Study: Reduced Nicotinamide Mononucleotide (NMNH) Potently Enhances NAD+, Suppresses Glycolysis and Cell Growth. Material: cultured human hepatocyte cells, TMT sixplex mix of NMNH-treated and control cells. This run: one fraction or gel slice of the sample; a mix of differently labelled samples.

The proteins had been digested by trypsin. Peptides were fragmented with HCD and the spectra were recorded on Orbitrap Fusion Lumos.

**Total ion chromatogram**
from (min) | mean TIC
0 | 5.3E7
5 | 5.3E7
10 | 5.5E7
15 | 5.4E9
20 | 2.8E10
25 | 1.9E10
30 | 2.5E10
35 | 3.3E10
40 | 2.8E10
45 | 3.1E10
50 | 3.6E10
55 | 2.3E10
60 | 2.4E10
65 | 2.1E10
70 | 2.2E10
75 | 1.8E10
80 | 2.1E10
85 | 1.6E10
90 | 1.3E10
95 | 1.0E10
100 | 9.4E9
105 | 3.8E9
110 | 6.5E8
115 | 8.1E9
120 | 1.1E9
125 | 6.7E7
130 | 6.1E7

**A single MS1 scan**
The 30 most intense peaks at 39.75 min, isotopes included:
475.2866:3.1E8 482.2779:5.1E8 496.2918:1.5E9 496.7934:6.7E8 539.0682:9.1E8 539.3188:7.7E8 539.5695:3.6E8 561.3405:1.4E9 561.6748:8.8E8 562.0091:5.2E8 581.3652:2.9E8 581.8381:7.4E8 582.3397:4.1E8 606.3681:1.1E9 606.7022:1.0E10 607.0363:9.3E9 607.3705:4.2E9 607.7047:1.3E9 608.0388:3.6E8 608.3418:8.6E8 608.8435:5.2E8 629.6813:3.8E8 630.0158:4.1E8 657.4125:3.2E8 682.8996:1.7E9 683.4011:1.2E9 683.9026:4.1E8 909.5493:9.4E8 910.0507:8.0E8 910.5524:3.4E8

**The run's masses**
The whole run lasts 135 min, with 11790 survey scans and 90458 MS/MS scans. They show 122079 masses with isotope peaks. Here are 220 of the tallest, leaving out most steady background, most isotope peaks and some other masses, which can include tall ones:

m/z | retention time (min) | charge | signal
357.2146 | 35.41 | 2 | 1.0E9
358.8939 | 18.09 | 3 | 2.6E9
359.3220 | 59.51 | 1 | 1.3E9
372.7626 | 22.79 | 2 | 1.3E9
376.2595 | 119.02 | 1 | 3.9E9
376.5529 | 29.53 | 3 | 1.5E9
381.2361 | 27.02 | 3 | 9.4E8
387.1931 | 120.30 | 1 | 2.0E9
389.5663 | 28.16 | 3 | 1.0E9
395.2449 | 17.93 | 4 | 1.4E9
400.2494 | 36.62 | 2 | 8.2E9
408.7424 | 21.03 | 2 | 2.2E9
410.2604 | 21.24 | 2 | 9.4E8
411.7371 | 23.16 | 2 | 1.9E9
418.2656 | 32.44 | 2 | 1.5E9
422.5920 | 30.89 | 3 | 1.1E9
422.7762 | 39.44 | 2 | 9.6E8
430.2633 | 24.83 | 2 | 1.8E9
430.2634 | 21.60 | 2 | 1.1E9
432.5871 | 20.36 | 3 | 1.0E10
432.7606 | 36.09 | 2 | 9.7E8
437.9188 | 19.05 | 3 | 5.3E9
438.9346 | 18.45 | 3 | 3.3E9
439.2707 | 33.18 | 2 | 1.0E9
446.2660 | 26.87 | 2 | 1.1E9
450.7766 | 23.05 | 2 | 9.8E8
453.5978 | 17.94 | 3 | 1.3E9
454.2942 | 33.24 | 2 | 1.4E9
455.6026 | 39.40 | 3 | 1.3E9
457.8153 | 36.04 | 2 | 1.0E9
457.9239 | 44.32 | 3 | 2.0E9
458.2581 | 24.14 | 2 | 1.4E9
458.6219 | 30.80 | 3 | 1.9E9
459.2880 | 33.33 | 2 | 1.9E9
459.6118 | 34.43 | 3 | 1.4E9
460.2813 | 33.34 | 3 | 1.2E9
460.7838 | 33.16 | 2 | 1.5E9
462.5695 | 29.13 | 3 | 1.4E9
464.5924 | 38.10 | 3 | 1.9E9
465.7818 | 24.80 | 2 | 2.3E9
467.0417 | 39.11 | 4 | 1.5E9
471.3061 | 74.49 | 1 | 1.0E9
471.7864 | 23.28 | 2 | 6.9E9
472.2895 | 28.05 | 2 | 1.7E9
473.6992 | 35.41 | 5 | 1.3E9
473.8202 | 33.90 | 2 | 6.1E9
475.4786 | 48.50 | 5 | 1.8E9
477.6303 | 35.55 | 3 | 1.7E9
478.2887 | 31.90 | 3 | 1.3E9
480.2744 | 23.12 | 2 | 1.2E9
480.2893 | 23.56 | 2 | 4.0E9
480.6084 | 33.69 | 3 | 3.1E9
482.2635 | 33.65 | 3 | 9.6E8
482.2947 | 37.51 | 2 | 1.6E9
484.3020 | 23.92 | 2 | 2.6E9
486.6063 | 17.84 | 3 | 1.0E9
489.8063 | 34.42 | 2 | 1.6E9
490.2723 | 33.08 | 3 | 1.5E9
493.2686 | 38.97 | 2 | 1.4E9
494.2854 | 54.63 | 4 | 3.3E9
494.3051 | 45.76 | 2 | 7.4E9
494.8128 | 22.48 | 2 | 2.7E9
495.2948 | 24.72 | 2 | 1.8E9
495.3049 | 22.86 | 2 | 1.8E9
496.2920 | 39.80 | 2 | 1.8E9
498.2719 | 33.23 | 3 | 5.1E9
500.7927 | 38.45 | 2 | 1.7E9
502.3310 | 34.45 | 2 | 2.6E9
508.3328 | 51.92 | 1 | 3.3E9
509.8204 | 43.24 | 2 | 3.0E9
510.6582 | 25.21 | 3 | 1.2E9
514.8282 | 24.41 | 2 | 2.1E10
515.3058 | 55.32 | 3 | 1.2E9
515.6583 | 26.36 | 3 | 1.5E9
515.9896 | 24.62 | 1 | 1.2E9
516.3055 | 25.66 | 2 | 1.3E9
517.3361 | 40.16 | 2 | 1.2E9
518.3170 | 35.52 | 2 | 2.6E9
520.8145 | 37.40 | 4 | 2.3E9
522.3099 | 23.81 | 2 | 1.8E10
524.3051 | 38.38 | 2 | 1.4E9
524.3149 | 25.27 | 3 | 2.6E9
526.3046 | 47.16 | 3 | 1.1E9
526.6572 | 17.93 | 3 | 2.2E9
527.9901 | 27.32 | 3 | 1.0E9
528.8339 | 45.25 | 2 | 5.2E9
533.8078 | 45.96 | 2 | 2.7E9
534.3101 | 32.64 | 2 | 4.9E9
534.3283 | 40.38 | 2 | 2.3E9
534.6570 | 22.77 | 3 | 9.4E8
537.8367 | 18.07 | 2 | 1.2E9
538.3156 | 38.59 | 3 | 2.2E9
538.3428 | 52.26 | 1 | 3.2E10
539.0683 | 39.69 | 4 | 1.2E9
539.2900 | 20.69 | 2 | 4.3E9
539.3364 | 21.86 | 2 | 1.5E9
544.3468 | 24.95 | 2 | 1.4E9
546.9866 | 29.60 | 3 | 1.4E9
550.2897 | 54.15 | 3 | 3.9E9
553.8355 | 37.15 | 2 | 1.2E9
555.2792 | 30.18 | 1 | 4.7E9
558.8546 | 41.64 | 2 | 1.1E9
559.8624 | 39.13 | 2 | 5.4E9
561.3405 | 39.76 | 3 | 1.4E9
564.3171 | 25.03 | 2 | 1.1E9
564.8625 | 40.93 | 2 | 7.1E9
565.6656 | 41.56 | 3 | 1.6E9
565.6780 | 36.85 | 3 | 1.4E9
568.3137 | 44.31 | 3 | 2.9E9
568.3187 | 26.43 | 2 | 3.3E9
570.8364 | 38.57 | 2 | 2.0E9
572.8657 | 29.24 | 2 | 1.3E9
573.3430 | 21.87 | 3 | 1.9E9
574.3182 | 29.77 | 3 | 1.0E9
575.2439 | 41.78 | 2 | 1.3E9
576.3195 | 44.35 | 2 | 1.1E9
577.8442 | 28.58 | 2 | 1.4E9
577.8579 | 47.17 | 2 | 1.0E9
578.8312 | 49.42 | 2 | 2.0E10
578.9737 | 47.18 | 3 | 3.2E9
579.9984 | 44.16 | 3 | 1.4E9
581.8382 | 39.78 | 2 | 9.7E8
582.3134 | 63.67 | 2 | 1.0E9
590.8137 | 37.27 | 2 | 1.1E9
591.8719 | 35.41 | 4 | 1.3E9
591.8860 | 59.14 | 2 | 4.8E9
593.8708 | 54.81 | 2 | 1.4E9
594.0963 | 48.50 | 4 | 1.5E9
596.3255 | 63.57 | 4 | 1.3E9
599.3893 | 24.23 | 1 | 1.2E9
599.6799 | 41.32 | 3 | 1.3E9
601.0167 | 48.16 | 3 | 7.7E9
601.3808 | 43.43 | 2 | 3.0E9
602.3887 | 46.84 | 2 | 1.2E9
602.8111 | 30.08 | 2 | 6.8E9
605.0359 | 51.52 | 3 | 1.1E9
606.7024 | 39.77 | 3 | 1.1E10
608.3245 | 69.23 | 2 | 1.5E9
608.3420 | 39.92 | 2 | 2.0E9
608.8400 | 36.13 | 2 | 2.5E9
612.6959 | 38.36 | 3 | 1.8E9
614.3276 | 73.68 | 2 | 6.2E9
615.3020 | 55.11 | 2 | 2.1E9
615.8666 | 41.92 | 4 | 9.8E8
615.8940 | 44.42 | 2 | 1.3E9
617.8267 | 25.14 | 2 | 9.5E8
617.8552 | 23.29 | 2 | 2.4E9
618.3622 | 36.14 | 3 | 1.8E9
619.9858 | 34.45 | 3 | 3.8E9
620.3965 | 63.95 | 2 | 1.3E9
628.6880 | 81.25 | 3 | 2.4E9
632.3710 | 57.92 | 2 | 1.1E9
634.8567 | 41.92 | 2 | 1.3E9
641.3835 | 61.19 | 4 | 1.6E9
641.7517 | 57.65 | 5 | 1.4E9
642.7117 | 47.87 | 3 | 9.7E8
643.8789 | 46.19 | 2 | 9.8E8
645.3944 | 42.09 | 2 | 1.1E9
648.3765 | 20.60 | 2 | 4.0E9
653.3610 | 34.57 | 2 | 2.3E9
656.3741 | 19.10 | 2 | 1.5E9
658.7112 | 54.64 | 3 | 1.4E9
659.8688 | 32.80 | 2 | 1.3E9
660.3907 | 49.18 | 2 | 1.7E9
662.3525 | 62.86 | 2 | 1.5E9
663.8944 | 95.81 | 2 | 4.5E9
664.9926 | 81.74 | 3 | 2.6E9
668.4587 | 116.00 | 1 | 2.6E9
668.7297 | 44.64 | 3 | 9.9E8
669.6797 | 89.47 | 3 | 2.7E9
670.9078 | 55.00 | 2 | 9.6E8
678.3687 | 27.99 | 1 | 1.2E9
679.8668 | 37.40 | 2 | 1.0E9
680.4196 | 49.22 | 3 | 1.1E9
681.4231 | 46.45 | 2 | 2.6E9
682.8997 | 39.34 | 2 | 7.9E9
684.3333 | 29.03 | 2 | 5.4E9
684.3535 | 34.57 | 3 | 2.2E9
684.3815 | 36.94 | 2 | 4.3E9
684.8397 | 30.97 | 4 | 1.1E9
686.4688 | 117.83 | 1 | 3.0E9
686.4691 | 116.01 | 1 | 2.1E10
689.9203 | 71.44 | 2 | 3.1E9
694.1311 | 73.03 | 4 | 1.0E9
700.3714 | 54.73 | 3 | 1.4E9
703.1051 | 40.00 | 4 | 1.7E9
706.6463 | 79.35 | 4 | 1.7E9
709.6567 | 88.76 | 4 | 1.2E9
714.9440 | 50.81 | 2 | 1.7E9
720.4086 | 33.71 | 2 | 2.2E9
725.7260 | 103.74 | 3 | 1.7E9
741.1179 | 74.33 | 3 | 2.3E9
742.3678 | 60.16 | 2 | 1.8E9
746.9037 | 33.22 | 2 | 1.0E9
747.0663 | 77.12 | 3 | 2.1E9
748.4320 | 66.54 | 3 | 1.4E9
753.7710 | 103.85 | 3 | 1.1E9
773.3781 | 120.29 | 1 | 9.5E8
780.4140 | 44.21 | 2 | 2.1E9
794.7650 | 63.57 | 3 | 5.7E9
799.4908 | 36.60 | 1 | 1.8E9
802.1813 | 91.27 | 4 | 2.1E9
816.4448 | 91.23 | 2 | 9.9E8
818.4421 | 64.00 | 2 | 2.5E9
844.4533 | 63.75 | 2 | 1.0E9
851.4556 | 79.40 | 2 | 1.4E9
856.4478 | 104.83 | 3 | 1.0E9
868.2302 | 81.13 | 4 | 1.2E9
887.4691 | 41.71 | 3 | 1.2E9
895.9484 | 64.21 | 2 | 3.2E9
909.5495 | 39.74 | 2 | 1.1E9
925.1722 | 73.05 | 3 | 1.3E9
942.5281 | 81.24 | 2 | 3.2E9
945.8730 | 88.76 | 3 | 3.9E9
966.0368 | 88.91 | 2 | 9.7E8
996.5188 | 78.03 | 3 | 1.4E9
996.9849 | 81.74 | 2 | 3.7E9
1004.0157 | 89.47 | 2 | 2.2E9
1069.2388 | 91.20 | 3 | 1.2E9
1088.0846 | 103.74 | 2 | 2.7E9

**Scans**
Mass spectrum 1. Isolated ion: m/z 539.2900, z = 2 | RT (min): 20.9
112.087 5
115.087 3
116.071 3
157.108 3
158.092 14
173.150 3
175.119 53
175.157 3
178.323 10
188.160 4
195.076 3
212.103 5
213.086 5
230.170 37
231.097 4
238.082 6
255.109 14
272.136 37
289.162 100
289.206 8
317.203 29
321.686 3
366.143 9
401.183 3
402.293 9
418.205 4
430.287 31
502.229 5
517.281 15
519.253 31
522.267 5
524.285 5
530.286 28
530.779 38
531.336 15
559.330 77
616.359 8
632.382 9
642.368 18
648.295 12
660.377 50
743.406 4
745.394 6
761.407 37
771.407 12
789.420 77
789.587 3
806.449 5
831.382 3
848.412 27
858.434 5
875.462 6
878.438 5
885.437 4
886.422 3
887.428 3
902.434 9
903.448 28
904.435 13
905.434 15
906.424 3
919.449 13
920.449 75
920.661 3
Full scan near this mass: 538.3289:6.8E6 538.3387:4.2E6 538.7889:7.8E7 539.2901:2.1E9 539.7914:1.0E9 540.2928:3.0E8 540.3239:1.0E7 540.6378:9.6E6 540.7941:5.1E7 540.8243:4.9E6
Best hit: (tmt)-SLETENR [near certain, 99%]
Peak labels: y2 289.162; b5 789.420; b3 559.330; y1 175.119; b4 660.377; p-NH3²⁺ 530.779; cleaved tag 230.170; y2-NH3 272.136; b2 430.287; y4 519.253; b1 317.203; p-H2O²⁺ 530.286; b4-H2O 642.368; a3 531.336; y1-NH3 158.092; b5-H2O 771.407; y5 648.295; a4 632.382; a2 402.293; a1 289.206; imm R-NH3 112.087; int ET-H2O 213.086; y4-NH3 502.229; int ET 231.097; y3 418.205; y3-NH3 401.183; y1-H2O 157.108

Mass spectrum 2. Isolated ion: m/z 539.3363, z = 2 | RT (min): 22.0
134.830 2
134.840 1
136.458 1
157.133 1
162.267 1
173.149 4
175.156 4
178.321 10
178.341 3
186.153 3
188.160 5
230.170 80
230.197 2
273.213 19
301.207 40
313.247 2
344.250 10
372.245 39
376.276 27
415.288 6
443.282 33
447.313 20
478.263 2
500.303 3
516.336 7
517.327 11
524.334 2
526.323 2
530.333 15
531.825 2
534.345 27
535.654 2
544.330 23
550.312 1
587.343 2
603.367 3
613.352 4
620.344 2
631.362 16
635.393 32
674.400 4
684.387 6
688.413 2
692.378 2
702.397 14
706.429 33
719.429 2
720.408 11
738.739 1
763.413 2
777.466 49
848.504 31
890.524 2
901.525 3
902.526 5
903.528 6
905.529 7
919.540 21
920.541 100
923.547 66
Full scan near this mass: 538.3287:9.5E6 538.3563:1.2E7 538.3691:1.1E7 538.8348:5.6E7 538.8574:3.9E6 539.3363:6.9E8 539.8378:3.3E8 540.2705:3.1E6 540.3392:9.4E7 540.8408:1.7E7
Best hit: (tmt)-AAATSAK(tmt) [near certain, 99%]
Peak labels: cleaved tag 230.170; y6 777.466; b1 301.207; b2 372.245; y5 706.429; b3 443.282; y4 635.393; y1 376.276; y3 534.345; b4 544.330; y2 447.313; a1 273.213; b5 631.362; p-H2O²⁺ 530.333; b6 702.397; a2 344.250; y3-H2O 516.336; b6-H2O 684.387; a3 415.288; b5-H2O 613.352; a6 674.400; a5 603.367; y5-H2O 688.413; b4-H2O 526.323

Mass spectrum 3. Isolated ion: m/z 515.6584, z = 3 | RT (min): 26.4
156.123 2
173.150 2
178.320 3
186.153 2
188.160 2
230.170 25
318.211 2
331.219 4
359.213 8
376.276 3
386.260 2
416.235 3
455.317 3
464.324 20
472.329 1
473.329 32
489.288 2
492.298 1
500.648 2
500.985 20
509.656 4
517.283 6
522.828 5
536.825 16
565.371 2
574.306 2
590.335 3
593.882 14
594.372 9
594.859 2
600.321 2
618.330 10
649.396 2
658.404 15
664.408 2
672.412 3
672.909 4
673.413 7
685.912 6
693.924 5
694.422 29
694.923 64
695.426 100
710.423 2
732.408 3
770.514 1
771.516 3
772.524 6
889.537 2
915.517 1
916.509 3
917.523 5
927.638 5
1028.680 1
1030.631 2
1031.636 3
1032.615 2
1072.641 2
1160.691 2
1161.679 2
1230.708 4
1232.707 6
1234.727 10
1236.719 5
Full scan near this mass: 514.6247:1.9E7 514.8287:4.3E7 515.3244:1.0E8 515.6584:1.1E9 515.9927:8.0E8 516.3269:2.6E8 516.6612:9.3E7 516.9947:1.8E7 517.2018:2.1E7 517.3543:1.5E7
Best hit: (tmt)-EGTTPK(tmt)PK(tmt) [near certain, 99%]
Peak labels: y2 473.329; cleaved tag 230.170; y4²⁺ 464.324; b6²⁺ 536.825; y7²⁺ 593.882; b4 618.330; b1 359.213; b3 517.283; y4 927.638; p-H2O³⁺ 509.656; a1 331.219; b2 416.235; y1 376.276; y2-H2O 455.317; a4 590.335; y6²⁺ 565.371; a3 489.288; b4-H2O 600.321; b6 1072.641; y5 1028.680

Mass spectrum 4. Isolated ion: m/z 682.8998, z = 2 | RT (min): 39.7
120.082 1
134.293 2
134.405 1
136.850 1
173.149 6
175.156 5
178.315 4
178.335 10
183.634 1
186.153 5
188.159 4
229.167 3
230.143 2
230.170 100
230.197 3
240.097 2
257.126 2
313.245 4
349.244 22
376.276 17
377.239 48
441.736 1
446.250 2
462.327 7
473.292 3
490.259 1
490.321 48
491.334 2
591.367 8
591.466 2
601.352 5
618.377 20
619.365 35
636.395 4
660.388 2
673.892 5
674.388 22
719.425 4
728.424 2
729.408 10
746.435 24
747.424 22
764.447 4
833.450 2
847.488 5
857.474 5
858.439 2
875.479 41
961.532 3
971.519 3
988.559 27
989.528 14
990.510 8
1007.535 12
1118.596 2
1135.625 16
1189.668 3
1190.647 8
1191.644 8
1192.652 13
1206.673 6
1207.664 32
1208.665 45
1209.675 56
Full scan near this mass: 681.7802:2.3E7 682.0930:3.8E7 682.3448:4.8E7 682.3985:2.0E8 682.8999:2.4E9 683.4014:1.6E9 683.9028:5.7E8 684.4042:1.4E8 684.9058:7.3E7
Best hit: (tmt)-FLEQQNK(tmt) [near certain, 98%]
Peak labels: cleaved tag 230.170; b1 377.239; b2 490.321; b5 875.479; b3 619.365; y6 988.559; y4 746.435; p-NH3²⁺ 674.388; b4 747.424; a1 349.244; y3 618.377; y1 376.276; b6 989.528; b4-H2O 729.408; a3 591.367; a2 462.327; b3-H2O 601.352; p-H2O²⁺ 673.892; b5-H2O 857.474; a5 847.488; a4 719.425; a6 961.532; b6-H2O 971.519; y2-NH3 473.292; y4-H2O 728.424; int QQ 257.126; imm F 120.082

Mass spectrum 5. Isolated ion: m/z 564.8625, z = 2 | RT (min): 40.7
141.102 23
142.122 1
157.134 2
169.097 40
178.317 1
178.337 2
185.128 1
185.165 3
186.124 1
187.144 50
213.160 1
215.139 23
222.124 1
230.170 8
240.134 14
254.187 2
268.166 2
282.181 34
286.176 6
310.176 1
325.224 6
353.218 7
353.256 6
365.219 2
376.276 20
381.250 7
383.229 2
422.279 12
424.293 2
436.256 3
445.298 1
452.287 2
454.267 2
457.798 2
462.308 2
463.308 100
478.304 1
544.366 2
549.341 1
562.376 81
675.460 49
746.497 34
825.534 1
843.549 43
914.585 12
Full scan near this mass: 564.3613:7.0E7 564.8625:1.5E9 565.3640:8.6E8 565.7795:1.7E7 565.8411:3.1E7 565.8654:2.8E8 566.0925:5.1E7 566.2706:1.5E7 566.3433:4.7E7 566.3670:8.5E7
Best hit: TIAPALVSK(tmt) [near certain, 99%]
Peak labels: y2 463.308; y3 562.376; a2 187.144; y4 675.460; y6 843.549; int AP 169.097; int IAP 282.181; y5 746.497; int AP-CO 141.102; b2 215.139; y1 376.276; int APA 240.134; y6²⁺ 422.279; y7 914.585; cleaved tag 230.170; int PALV 381.250; int IAPA 353.218; b3 286.176; b5-H2O 436.256; int LV-CO 185.165; int IA-CO 157.134; b4-H2O 365.219; b3-H2O 268.166; b4 383.229; y7²⁺ 457.798; y3-H2O 544.366; b5 454.267; int LV 213.160; int IA 185.128; y2-H2O 445.298; b6-H2O 549.341; y6-H2O 825.534

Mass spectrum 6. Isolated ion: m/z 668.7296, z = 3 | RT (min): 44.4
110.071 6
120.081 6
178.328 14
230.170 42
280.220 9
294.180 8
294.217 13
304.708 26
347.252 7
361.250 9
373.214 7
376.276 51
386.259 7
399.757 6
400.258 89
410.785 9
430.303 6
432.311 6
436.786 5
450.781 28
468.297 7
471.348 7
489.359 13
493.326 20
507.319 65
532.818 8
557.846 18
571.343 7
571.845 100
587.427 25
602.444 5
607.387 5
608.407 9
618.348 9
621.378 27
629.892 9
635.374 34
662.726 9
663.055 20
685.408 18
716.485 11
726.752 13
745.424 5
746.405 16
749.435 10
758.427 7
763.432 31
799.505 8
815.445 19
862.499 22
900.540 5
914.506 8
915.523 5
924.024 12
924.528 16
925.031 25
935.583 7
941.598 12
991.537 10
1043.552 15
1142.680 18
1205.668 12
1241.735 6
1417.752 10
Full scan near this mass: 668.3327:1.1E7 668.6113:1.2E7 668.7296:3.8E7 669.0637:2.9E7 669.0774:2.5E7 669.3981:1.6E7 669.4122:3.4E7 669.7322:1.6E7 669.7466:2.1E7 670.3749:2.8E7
Best hit: (tmt)-K(tmt)PDTIEVQQMK(tmt) [near certain, 99%]
Peak labels: b6²⁺ 571.845; b3²⁺ 400.258; y2 507.319; y1 376.276; cleaved tag 230.170; y3 635.374; y4 763.432; b4²⁺ 450.781; b7²⁺ 621.378; b1 587.427; y5 862.499; p-NH3³⁺ 663.055; b8²⁺ 685.408; b6 1142.680; y4-NH3 746.405; b1²⁺ 294.217; y8 1205.668; b9²⁺ 749.435; y10 1417.752; y6 991.537; y3-NH3 618.348; p-H2O³⁺ 662.726; b3 799.505; y4-H2O 745.424

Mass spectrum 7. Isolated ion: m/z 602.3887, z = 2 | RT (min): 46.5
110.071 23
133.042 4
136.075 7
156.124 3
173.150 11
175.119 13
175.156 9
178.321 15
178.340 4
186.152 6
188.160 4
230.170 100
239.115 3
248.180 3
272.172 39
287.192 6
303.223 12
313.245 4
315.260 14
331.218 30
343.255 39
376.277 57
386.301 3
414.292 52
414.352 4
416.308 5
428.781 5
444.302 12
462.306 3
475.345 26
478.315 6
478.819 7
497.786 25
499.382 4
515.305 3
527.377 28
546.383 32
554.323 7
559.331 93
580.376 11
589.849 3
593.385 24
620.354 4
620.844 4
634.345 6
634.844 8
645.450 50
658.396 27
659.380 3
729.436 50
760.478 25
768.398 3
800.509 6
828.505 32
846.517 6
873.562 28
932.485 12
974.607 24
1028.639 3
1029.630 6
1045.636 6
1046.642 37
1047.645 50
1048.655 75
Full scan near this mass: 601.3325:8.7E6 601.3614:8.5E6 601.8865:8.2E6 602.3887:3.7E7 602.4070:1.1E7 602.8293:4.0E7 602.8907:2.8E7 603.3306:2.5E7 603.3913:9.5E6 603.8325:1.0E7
Best hit: (tmt)-TLDVAVK(tmt) [near certain, 99%]
Peak labels: cleaved tag 230.170; b3 559.331; y1 376.277; y4 645.450; b5 729.436; b6 828.505; y3 546.383; b1 331.218; y6 873.562; b4 658.396; y2 475.345; y5 760.478; p-H2O²⁺ 593.385; b2 444.302; a1 303.223; a6 800.509; a2 416.308

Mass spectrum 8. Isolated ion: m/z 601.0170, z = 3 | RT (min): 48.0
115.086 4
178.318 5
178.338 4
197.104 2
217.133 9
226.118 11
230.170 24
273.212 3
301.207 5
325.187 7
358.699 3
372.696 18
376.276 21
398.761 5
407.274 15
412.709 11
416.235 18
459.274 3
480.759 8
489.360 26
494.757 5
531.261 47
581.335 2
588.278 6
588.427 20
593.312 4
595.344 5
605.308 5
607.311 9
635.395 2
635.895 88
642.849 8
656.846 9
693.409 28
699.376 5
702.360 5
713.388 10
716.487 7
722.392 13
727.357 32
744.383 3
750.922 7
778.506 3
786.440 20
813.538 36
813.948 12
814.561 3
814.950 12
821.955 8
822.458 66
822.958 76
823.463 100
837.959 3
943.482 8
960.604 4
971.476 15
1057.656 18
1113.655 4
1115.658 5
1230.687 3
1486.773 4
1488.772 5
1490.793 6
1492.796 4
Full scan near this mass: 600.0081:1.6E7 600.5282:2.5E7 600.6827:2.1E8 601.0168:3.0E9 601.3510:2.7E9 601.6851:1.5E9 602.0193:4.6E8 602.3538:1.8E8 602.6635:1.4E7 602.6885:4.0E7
Best hit: (tmt)-ADDGRPFPQVIK(tmt) [near certain, 99%]
Peak labels: y9²⁺ 635.895; b3 531.261; y5 813.538; b5-NH3 727.357; y10²⁺ 693.409; y2 489.360; cleaved tag 230.170; y1 376.276; y3 588.427; b2 416.235; y7 1057.656; b5²⁺ 372.696; y5²⁺ 407.274; b7-NH3 971.476; int PQ 226.118; b6-NH3²⁺ 412.709; b11²⁺ 713.388; b9²⁺ 607.311; b10²⁺ 656.846; y4 716.487; y11²⁺ 750.922; int PQV 325.187; b4 588.278; b7²⁺ 494.757; y5-NH3²⁺ 398.761; b1 301.207; p-NH3³⁺ 595.344; y6 960.604; a1 273.212; b5 744.383

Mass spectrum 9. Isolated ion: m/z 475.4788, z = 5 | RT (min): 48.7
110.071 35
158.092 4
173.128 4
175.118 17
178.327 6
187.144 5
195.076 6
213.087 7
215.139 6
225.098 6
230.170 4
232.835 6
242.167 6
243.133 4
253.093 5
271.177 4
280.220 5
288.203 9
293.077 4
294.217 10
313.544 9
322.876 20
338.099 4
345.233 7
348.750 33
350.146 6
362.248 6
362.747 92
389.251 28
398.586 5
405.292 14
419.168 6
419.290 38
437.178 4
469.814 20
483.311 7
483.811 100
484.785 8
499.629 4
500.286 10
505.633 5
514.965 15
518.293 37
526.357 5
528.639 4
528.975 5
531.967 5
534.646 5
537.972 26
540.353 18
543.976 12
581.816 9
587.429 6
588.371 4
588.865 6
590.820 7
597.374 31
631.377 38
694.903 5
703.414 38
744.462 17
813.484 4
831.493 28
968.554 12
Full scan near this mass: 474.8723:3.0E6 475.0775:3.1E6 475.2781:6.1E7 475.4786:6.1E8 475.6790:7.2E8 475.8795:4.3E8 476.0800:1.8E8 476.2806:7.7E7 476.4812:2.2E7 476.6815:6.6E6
Best hit: (tmt)-K(tmt)HLEINPDHSIIETLR [near certain, 99%]
Peak labels: b4²⁺ 483.811; b2²⁺ 362.747; y5 631.377; b3²⁺ 419.290; b8²⁺ 703.414; y4 518.293; imm H 110.071; b6²⁺ 597.374; y3 389.251; y7 831.493; b4³⁺ 322.876; b5²⁺ 540.353; y1 175.118; y6 744.462; b9³⁺ 514.965; y8 968.554; b10³⁺ 543.976; y4-H2O 500.286; b1²⁺ 294.217; y2 288.203; y10-H2O²⁺ 581.816; y8²⁺ 484.785; int PD 213.087; y10²⁺ 590.820; int PDH 350.146; int HS 225.098; b2³⁺ 242.167; int TL 215.139; b6-NH3²⁺ 588.865; b1 587.429; b8-NH3²⁺ 694.903; b6³⁺ 398.586; int TL-CO 187.144; int DH 253.093; cleaved tag 230.170; y7-H2O 813.484; y1-NH3 158.092; int PDHS 437.178; b6-H2O²⁺ 588.371; y2-NH3 271.177; int LE 243.133

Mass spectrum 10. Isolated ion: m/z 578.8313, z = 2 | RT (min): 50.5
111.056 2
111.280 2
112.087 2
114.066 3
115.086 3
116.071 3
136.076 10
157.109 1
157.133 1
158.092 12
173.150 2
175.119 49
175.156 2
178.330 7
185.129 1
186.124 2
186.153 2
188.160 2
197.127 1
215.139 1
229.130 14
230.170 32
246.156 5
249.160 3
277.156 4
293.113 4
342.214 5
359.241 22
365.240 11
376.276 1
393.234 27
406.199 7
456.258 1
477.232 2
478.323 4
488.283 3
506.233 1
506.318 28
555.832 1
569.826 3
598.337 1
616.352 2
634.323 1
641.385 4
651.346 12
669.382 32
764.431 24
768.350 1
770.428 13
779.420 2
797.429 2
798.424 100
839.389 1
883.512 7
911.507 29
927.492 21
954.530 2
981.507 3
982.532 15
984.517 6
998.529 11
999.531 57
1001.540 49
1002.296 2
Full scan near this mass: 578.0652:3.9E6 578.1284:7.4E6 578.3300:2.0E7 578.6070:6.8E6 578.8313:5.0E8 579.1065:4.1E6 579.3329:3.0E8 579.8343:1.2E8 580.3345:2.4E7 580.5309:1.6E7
Best hit: (tmt)-YLYEIAR [near certain, 99%]
Peak labels: b4 798.424; y1 175.119; cleaved tag 230.170; b3 669.382; b5 911.507; b2 506.318; b1 393.234; y6 764.431; y3 359.241; y2-NH3 229.130; a4 770.428; y1-NH3 158.092; y5 651.346; a1 365.240; imm Y 136.076; a5 883.512; int LYE 406.199; y3-NH3 342.214; y2 246.156; a3 641.385; a2 478.323; int YE 293.113; int LY 277.156; y4 488.283; p-H2O²⁺ 569.826; int LY-CO 249.160; int YEIA 477.232; imm R-NH3 112.087; int IA 185.129; y5-NH3 634.323; y1-H2O 157.109; int IA-CO 157.133

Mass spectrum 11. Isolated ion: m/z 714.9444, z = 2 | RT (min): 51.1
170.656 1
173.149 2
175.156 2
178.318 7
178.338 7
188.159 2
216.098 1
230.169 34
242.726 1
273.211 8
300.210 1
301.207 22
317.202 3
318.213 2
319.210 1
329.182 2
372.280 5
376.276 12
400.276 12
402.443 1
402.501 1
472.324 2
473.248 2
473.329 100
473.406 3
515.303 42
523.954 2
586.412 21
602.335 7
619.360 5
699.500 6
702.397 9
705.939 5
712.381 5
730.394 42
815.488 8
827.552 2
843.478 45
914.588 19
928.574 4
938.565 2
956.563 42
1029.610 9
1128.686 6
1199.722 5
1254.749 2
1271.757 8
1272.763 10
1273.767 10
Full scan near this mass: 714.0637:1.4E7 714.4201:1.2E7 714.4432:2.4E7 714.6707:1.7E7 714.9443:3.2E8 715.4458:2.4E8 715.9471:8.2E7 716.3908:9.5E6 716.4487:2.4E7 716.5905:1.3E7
Best hit: (tmt)-AVDSQILPK(tmt) [near certain, 99%]
Peak labels: y2 473.329; b6 843.478; b7 956.563; b5 730.394; b3 515.303; cleaved tag 230.169; b1 301.207; y3 586.412; y6 914.588; y1 376.276; b2 400.276; y7 1029.610; a5 702.397; a1 273.211; a6 815.488; b4 602.335; y4 699.500; y8 1128.686; p-H2O²⁺ 705.939; b5-H2O 712.381; a2 372.280; y5 827.552; int SQI 329.182; int SQ 216.098

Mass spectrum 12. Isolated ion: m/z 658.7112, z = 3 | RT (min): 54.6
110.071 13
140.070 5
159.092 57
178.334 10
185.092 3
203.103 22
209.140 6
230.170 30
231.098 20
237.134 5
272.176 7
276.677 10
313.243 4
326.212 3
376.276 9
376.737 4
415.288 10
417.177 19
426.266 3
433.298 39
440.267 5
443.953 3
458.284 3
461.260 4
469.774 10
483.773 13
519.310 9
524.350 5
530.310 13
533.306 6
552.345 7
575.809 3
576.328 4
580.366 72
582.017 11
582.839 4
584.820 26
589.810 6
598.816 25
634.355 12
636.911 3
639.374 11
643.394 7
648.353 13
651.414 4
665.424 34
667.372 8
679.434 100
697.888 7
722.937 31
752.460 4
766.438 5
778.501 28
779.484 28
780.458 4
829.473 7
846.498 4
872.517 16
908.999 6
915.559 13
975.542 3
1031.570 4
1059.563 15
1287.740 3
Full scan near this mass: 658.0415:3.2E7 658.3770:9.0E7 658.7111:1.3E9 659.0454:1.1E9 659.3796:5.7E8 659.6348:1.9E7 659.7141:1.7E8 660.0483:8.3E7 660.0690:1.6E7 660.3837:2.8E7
Best hit: TEWLDGK(tmt)HVVFGK(tmt) [near certain, 99%]
Peak labels: y4 679.434; y3 580.366; imm W 159.092; y2 433.298; y8²⁺ 665.424; y9²⁺ 722.937; cleaved tag 230.170; y5 778.501; y10²⁺ 779.484; b8²⁺ 598.816; a2 203.103; b2 231.098; b3 417.177; y11²⁺ 872.517; b7 1059.563; imm H 110.071; b9²⁺ 648.353; int DGK(tmt) 530.310; y6 915.559; y11³⁺ 582.017; y2-H2O 415.288; y1 376.276; int DGK(tmt)H 667.372; int GK(tmt)H 552.345; int LDGK(tmt) 643.394; b10²⁺ 697.888; b8-H2O²⁺ 589.810; int HV-CO 209.140; int HV 237.134; a7 1031.570; int GK(tmt)HV 651.414; y6²⁺ 458.284; y7²⁺ 636.911

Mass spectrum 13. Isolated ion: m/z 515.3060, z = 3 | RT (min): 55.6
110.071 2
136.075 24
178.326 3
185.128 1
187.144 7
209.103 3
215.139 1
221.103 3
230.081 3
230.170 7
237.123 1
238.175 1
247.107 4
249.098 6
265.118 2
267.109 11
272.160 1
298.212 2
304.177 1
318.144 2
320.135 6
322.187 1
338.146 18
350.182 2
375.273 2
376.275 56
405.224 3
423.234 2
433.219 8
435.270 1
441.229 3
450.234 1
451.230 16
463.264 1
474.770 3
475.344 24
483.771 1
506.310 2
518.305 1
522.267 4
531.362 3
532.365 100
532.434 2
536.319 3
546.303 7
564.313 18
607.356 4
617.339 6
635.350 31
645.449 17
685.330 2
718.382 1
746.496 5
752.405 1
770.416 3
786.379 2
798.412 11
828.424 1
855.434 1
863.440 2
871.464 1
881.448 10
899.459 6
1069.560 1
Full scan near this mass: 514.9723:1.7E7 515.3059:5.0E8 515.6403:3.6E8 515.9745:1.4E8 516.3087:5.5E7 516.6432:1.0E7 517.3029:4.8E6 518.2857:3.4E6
Best hit: EHALLAYTLGVK(tmt) [near certain, 99%]
Peak labels: y3 532.365; y1 376.275; b6 635.350; imm Y 136.075; y2 475.344; b5 564.313; b3 338.146; y4 645.449; b4 451.230; b7 798.412; b2 267.109; b8-H2O 881.448; b4-H2O 433.219; int TL-CO 187.144; cleaved tag 230.170; b5-H2O 546.303; b3-H2O 320.135; b2-H2O 249.098; b8 899.459; b6-H2O 617.339; y5 746.496; a6 607.356; int YT-H2O 247.107; a5 536.319; b8-H2O²⁺ 441.229; a7 770.416; int HA 209.103; int ALL 298.212; imm H 110.071; a4 423.234; int YT 265.118; int TL 215.139; int HALL 435.270; int TLG 272.160; a8 871.464; b8²⁺ 450.234; b10 1069.560; int HAL 322.187; y2²⁺ 238.175; int AL 185.128; int YT-CO 237.123

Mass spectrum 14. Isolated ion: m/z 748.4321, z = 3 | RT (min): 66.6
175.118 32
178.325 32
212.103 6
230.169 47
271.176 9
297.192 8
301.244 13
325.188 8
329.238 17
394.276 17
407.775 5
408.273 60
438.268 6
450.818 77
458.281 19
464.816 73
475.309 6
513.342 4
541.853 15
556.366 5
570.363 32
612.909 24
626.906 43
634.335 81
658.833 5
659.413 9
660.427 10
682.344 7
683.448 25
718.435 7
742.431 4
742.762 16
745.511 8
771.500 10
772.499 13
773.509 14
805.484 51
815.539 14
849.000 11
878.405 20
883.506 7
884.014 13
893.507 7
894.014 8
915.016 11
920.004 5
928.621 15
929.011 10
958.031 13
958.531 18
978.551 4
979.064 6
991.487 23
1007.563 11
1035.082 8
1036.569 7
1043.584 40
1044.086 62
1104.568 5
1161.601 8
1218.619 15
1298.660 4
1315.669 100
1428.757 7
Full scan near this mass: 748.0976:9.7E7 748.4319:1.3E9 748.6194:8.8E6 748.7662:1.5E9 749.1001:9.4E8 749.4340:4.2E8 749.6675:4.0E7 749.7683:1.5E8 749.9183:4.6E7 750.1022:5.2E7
Best hit: (tmt)-VEK(tmt)IPGGIIEDSC(cam)VLR [near certain, 99%]
Peak labels: y12 1315.669; y5 634.335; b4²⁺ 464.816; b3²⁺ 408.273; b11²⁺ 805.484; cleaved tag 230.169; b8²⁺ 626.906; y1 175.118; b7²⁺ 570.363; b9²⁺ 683.448; y8 991.487; y7 878.405; b2 458.281; y15²⁺ M+1 958.531; b1 329.238; p-NH3³⁺ 742.762; y11 1218.619; b4 928.621; b6²⁺ 541.853; b3 815.539; y15²⁺ 958.031; a1 301.244; b12²⁺ 849.000; b13²⁺ 929.011; y2-NH3 271.176; y14²⁺ M+1 894.014; b15²⁺ 1035.082; y10 1161.601; int IPGG 325.188; y14²⁺ 893.507; y13 1428.757; int PGG 212.103; int PGGII 438.268; y9 1104.568; b13-H2O²⁺ 920.004; b14²⁺ 978.551; p-H2O³⁺ 742.431; b5²⁺ 513.342

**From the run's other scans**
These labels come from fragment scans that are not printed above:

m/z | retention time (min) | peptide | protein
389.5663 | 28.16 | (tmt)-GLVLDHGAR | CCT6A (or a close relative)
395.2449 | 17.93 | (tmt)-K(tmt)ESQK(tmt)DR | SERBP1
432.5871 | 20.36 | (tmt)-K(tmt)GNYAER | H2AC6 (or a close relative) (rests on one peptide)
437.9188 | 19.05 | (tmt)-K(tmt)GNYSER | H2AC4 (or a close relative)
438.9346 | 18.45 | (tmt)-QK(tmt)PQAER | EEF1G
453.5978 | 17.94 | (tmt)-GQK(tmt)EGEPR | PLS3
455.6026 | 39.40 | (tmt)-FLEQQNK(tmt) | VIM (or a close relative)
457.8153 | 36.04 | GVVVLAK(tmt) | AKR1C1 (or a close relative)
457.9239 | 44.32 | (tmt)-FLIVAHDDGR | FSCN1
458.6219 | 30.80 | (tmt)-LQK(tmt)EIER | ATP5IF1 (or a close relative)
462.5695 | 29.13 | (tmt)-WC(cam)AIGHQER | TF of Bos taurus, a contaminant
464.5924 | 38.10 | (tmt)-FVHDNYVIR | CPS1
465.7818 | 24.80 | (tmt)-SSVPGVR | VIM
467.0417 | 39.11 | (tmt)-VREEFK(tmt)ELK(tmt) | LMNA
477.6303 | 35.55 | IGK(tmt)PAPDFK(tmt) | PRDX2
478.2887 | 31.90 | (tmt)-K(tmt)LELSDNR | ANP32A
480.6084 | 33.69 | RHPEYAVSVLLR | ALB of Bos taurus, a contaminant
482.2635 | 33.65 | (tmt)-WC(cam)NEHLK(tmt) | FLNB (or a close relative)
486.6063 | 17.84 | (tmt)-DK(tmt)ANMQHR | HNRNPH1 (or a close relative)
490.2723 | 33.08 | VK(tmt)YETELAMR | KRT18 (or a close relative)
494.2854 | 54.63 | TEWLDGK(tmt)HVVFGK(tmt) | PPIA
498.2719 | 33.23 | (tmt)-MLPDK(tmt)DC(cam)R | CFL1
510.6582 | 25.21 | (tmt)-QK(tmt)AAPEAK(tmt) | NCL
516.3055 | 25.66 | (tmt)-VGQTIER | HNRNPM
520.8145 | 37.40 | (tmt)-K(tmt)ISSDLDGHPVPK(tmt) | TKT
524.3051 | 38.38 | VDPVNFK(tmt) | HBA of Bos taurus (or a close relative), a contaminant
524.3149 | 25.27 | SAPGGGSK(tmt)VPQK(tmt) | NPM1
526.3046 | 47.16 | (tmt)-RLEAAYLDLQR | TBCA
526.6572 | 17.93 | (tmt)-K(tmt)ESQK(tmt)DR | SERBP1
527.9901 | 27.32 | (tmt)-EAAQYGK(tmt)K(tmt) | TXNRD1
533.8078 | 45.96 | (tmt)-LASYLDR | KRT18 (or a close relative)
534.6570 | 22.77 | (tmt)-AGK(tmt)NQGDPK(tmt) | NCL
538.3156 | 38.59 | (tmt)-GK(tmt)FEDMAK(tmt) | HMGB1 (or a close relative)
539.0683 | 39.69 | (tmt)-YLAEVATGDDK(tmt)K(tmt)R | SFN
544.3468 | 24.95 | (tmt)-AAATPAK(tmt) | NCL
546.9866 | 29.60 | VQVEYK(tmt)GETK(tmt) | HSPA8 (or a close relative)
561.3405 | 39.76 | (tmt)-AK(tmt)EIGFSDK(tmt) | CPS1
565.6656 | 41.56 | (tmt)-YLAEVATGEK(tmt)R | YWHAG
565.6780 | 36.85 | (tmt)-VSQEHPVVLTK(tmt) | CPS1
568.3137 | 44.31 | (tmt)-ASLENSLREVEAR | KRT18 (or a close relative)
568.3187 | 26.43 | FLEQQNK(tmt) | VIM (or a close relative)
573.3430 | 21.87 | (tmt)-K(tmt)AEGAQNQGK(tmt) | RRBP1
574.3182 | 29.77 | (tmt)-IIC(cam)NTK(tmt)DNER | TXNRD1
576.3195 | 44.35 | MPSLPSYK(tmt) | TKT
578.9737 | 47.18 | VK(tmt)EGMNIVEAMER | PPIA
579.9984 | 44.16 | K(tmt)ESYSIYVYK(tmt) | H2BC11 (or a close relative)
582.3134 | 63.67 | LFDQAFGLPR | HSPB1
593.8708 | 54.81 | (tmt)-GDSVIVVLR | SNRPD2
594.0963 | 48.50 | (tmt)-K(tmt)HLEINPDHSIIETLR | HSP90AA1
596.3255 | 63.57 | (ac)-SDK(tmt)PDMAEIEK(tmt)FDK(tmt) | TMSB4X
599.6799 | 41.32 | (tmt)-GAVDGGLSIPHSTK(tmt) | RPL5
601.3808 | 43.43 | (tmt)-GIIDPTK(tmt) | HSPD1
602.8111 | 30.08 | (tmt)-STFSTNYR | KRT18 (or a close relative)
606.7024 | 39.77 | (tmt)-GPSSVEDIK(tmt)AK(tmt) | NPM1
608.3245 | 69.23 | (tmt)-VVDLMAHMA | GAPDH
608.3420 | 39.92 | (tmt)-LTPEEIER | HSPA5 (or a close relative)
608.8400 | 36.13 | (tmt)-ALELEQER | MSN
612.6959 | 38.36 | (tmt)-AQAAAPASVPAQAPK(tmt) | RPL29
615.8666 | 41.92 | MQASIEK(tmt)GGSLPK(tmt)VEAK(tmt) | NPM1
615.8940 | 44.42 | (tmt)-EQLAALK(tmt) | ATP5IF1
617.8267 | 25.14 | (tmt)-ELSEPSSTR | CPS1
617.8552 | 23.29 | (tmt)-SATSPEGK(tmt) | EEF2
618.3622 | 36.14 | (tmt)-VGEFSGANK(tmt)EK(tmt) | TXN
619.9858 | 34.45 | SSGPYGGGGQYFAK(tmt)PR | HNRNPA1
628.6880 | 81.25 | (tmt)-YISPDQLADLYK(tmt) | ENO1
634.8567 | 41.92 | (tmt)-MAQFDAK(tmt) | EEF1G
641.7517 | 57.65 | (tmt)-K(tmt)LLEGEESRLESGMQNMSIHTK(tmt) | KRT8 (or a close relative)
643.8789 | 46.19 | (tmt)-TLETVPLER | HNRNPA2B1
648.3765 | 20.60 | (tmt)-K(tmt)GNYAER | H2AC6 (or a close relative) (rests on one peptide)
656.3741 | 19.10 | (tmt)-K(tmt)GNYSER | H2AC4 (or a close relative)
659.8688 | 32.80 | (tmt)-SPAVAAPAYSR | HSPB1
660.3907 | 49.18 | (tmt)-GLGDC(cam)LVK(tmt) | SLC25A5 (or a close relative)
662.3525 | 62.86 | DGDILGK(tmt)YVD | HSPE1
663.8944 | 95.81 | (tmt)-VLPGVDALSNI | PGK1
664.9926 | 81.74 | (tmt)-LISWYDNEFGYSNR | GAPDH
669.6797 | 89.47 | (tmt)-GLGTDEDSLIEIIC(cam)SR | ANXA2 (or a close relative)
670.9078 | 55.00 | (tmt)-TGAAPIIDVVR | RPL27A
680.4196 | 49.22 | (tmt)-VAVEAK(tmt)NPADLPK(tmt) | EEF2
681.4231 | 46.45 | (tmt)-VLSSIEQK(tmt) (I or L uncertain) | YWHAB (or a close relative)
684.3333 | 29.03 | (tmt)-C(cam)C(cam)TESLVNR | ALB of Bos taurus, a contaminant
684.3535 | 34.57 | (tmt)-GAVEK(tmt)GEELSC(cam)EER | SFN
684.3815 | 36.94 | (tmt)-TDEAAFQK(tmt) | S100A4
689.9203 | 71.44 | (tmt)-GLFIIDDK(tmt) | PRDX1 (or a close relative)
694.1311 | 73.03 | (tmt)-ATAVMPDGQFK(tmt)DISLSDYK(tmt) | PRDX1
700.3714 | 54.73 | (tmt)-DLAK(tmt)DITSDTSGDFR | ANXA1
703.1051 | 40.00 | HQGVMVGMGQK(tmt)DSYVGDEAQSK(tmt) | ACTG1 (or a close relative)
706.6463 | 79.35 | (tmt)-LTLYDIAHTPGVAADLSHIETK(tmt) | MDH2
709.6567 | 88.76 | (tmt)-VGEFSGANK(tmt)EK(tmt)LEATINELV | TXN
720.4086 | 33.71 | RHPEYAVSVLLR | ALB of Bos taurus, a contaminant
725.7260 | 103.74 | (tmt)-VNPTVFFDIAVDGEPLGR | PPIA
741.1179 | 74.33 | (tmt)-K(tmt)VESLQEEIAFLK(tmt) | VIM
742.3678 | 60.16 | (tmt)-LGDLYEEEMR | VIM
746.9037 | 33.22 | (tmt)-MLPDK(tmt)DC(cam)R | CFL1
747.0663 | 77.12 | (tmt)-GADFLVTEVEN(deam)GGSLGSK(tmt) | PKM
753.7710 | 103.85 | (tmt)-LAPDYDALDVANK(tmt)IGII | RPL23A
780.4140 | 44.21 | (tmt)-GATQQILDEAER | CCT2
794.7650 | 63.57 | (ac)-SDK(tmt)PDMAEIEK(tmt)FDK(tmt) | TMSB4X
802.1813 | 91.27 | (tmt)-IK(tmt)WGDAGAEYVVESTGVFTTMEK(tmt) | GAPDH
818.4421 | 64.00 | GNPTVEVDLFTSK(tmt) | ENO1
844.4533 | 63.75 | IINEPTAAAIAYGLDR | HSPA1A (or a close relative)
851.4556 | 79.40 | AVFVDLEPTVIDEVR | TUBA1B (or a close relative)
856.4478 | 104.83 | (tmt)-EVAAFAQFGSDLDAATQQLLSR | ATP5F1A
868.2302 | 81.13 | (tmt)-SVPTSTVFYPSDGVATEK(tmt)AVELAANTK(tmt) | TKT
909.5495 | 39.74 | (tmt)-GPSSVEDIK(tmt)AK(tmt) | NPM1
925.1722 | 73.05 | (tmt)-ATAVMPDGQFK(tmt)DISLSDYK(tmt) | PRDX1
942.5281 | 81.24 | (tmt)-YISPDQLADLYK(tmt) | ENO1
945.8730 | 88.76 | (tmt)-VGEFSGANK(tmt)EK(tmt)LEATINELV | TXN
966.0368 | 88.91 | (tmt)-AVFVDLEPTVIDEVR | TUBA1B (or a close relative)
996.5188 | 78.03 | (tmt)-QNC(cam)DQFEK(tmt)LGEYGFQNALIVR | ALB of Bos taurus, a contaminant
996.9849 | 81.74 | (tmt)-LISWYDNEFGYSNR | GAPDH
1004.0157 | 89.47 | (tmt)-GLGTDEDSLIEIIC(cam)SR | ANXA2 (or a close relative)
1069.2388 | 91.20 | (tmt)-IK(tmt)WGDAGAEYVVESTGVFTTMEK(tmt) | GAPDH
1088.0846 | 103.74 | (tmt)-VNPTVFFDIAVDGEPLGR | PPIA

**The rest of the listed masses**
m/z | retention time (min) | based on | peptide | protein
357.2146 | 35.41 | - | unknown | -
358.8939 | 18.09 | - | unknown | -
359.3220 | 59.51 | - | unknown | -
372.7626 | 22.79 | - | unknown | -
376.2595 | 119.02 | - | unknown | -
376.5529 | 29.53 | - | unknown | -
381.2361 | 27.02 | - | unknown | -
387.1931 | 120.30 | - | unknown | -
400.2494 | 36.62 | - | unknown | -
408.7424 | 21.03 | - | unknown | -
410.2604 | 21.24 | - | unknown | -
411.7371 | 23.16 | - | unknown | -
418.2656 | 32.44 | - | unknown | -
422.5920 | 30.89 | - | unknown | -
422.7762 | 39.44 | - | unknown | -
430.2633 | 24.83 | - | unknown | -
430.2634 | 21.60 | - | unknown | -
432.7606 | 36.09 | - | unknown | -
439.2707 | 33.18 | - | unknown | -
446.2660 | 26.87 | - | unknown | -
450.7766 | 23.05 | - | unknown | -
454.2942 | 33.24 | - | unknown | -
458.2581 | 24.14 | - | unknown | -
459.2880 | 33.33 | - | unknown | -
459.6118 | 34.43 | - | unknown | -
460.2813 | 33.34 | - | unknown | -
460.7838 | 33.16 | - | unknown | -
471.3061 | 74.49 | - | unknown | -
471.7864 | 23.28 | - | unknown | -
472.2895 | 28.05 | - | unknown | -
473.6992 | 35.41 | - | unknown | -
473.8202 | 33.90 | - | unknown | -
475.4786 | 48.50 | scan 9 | (tmt)-K(tmt)HLEINPDHSIIETLR | HSP90AA1
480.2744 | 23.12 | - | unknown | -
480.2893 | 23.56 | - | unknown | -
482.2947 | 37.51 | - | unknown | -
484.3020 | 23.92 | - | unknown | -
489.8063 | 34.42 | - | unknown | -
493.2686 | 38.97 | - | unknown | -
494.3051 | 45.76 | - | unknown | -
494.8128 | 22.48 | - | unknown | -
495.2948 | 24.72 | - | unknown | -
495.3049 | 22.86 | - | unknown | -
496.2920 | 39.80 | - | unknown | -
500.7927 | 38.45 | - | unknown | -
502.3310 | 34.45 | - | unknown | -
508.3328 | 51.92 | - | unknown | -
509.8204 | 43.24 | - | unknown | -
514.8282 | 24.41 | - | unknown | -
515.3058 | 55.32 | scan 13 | EHALLAYTLGVK(tmt) | EEF1A1 (or a close relative)
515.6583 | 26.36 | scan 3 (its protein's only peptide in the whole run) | (tmt)-EGTTPK(tmt)PK(tmt) | RPL37 (rests on one peptide)
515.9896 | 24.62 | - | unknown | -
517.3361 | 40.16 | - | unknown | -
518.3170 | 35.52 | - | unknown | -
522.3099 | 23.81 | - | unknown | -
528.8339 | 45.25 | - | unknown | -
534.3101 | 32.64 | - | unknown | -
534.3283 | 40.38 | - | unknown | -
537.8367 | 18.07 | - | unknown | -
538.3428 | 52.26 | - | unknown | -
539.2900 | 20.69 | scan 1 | (tmt)-SLETENR | KRT18 (or a close relative)
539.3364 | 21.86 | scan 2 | (tmt)-AAATSAK(tmt) | NCL
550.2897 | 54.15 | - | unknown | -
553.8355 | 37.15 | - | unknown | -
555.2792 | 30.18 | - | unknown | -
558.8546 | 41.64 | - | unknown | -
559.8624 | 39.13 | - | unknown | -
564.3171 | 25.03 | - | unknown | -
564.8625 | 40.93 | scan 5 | TIAPALVSK(tmt) | ENO1
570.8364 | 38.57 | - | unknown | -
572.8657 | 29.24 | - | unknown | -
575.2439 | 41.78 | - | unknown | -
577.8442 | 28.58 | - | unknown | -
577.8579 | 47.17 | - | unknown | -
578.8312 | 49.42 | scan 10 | (tmt)-YLYEIAR | ALB of Bos taurus, a contaminant
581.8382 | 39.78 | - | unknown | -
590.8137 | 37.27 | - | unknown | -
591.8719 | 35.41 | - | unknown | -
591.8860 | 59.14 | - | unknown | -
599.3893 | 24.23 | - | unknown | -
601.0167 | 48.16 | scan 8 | (tmt)-ADDGRPFPQVIK(tmt) | ALDOA
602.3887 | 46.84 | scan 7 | (tmt)-TLDVAVK(tmt) | ESYT2
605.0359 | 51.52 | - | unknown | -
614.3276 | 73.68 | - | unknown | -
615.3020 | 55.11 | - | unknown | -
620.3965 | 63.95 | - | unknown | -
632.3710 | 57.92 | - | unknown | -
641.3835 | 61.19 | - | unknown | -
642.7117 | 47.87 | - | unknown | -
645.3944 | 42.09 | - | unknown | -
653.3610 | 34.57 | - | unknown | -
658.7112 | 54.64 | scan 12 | TEWLDGK(tmt)HVVFGK(tmt) | PPIA
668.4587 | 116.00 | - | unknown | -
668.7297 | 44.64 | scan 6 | (tmt)-K(tmt)PDTIEVQQMK(tmt) | EZR (or a close relative)
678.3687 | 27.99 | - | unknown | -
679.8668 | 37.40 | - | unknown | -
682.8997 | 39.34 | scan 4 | (tmt)-FLEQQNK(tmt) | VIM (or a close relative)
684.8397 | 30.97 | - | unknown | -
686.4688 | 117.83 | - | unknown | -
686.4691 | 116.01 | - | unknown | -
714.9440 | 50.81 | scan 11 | (tmt)-AVDSQILPK(tmt) | RPL6
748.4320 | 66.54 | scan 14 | (tmt)-VEK(tmt)IPGGIIEDSC(cam)VLR | CCT3
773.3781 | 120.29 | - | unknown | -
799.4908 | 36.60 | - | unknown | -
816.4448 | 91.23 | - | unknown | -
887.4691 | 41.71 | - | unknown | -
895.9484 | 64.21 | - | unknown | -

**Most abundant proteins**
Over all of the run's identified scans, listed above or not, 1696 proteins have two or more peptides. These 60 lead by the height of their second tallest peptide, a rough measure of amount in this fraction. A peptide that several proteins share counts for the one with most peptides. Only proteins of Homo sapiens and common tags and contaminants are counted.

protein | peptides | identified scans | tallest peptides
Albumin (ALB, P02769, Bos taurus), a common contaminant | 44 | 284 | 2.0E10 5.4E9 3.1E9
Keratin, type I cytoskeletal 18 (KRT18, P05783) | 28 | 207 | 6.8E9 4.3E9 2.9E9
Alpha-enolase (ENO1, P06733) | 28 | 405 | 7.1E9 3.2E9 2.5E9
Peptidyl-prolyl cis-trans isomerase A (PPIA, P62937) | 7 | 143 | 3.3E9 3.2E9 2.7E9
Peroxiredoxin-1 (PRDX1, Q06830) | 13 | 98 | 1.6E10 3.1E9 1.3E9
Nucleophosmin (NPM1, P06748) | 13 | 72 | 1.1E10 2.6E9 9.8E8
Vimentin (VIM, P08670) | 21 | 147 | 7.9E9 2.3E9 2.3E9
Glyceraldehyde-3-phosphate dehydrogenase (GAPDH, P04406) | 31 | 559 | 3.7E9 2.1E9 1.5E9
Pyruvate kinase PKM (PKM, P14618) | 26 | 163 | 2.8E9 2.1E9 2.9E8
Actin, cytoplasmic 2 (ACTG1, P63261) | 37 | 308 | 7.6E9 1.9E9 1.7E9
Thioredoxin (TXN, P10599) | 6 | 197 | 3.9E9 1.8E9 1.3E8
60 kDa heat shock protein, mitochondrial (HSPD1, P10809) | 17 | 122 | 3.0E9 1.5E9 8.0E8
Heat shock cognate 71 kDa protein (HSPA8, P11142) | 23 | 167 | 1.4E10 1.4E9 8.6E8
Tubulin alpha-1B chain (TUBA1B, P68363) (or a close relative) | 17 | 114 | 1.7E9 1.4E9 6.9E8
Carbamoyl-phosphate synthase [ammonia], mitochondrial (CPS1, P31327) | 27 | 113 | 1.9E9 1.4E9 1.4E9
Nucleolin (NCL, P19338) | 18 | 58 | 1.5E9 1.4E9 1.2E9
Transketolase (TKT, P29401) | 22 | 171 | 2.3E9 1.3E9 1.2E9
Elongation factor 1-gamma (EEF1G, P26641) | 8 | 29 | 3.3E9 1.3E9 7.0E8
ATPase inhibitor, mitochondrial (ATP5IF1, Q9UII2) | 3 | 16 | 1.9E9 1.3E9 3.7E7
14-3-3 protein sigma (SFN, P31947) | 5 | 51 | 2.2E9 1.2E9 8.5E8
Elongation factor 2 (EEF2, P13639) | 31 | 148 | 2.4E9 1.1E9 8.4E8
Heat shock protein HSP 90-alpha (HSP90AA1, P07900) | 12 | 101 | 1.8E9 1.1E9 5.5E8
T-complex protein 1 subunit zeta (CCT6A, P40227) | 14 | 77 | 3.0E9 1.0E9 4.0E8
Heat shock protein beta-1 (HSPB1, P04792) | 9 | 62 | 1.3E9 1.0E9 8.4E8
Thioredoxin reductase 1, cytoplasmic (TXNRD1, Q16881) | 13 | 46 | 1.0E9 1.0E9 1.7E8
Moesin (MSN, P26038) | 13 | 56 | 2.5E9 9.2E8 5.8E8
Heat shock protein HSP 90-beta (HSP90AB1, P08238) | 22 | 115 | 1.5E9 9.1E8 5.4E8
Fructose-bisphosphate aldolase A (ALDOA, P04075) | 18 | 89 | 7.7E9 8.9E8 3.1E8
Ezrin (EZR, P15311) | 20 | 52 | 9.9E8 8.8E8 2.2E8
Annexin A2 (ANXA2, P07355) | 18 | 106 | 2.7E9 8.6E8 5.0E8
Heat shock 70 kDa protein 1A (HSPA1A, P0DMV8) | 16 | 76 | 1.0E9 8.6E8 6.6E8
14-3-3 protein gamma (YWHAG, P61981) | 7 | 36 | 1.6E9 8.2E8 3.7E8
Serotransferrin (TF, Q29443, Bos taurus), a common contaminant | 12 | 77 | 1.4E9 8.0E8 6.6E8
SERPINE1 mRNA-binding protein 1 (SERBP1, Q8NC51) | 9 | 24 | 2.2E9 7.7E8 6.6E7
Elongation factor Tu, mitochondrial (TUFM, P49411) | 12 | 66 | 1.7E9 7.3E8 6.0E8
Filamin-B (FLNB, O75369) | 26 | 111 | 9.6E8 7.2E8 4.4E8
Malate dehydrogenase, cytoplasmic (MDH1, P40925) | 7 | 75 | 1.1E9 7.2E8 3.0E8
Prelamin-A/C (LMNA, P02545) | 14 | 52 | 1.5E9 7.2E8 7.2E8
Small nuclear ribonucleoprotein Sm D2 (SNRPD2, P62316) | 4 | 14 | 1.4E9 7.0E8 4.0E7
Aldo-keto reductase family 1 member C1 (AKR1C1, Q04828) | 17 | 68 | 1.0E9 6.9E8 4.8E8
L-lactate dehydrogenase A chain (LDHA, P00338) | 9 | 46 | 7.2E8 6.9E8 6.4E7
T-complex protein 1 subunit beta (CCT2, P78371) | 12 | 115 | 2.1E9 6.8E8 3.9E8
Proliferating cell nuclear antigen (PCNA, P12004) | 7 | 47 | 7.3E8 6.7E8 3.5E8
Transgelin-2 (TAGLN2, P37802) | 11 | 43 | 7.8E8 6.6E8 6.1E8
Plectin (PLEC, Q15149) | 80 | 280 | 7.8E8 6.4E8 5.4E8
T-complex protein 1 subunit gamma (CCT3, P49368) | 11 | 56 | 1.4E9 6.4E8 3.2E8
Endoplasmic reticulum chaperone BiP (HSPA5, P11021) | 15 | 72 | 2.0E9 6.3E8 3.9E8
Cofilin-1 (CFL1, P23528) | 5 | 45 | 5.1E9 6.3E8 3.1E8
Heterogeneous nuclear ribonucleoprotein M (HNRNPM, P52272) | 12 | 48 | 1.3E9 6.2E8 5.3E8
Elongation factor 1-alpha 1 (EEF1A1, P68104) (or a close relative) | 13 | 220 | 1.2E9 6.1E8 4.6E8
T-complex protein 1 subunit theta (CCT8, P50990) | 10 | 55 | 9.3E8 6.1E8 2.2E8
Heterogeneous nuclear ribonucleoprotein A3 (HNRNPA3, P51991) | 8 | 92 | 6.0E8 6.0E8 3.6E8
Calnexin (CANX, P27824) | 6 | 18 | 9.3E8 6.0E8 1.3E8
Ras-related protein Rab-10 (RAB10, P61026) | 2 | 8 | 8.9E8 6.0E8
14-3-3 protein zeta/delta (YWHAZ, P63104) | 5 | 27 | 8.3E8 5.9E8 4.4E7
T-complex protein 1 subunit delta (CCT4, P50991) | 15 | 64 | 7.0E8 5.8E8 4.4E8
Plastin-3 (PLS3, P13797) | 12 | 57 | 1.3E9 5.8E8 4.4E8
Heterogeneous nuclear ribonucleoproteins A2/B1 (HNRNPA2B1, P22626) | 13 | 68 | 9.8E8 5.7E8 2.9E8
ATP synthase F(1) complex subunit epsilon, mitochondrial (ATP5F1E, P56381) | 3 | 9 | 6.9E8 5.7E8 6.0E7
Annexin A5 (ANXA5, P08758) | 14 | 69 | 9.1E8 5.6E8 3.1E8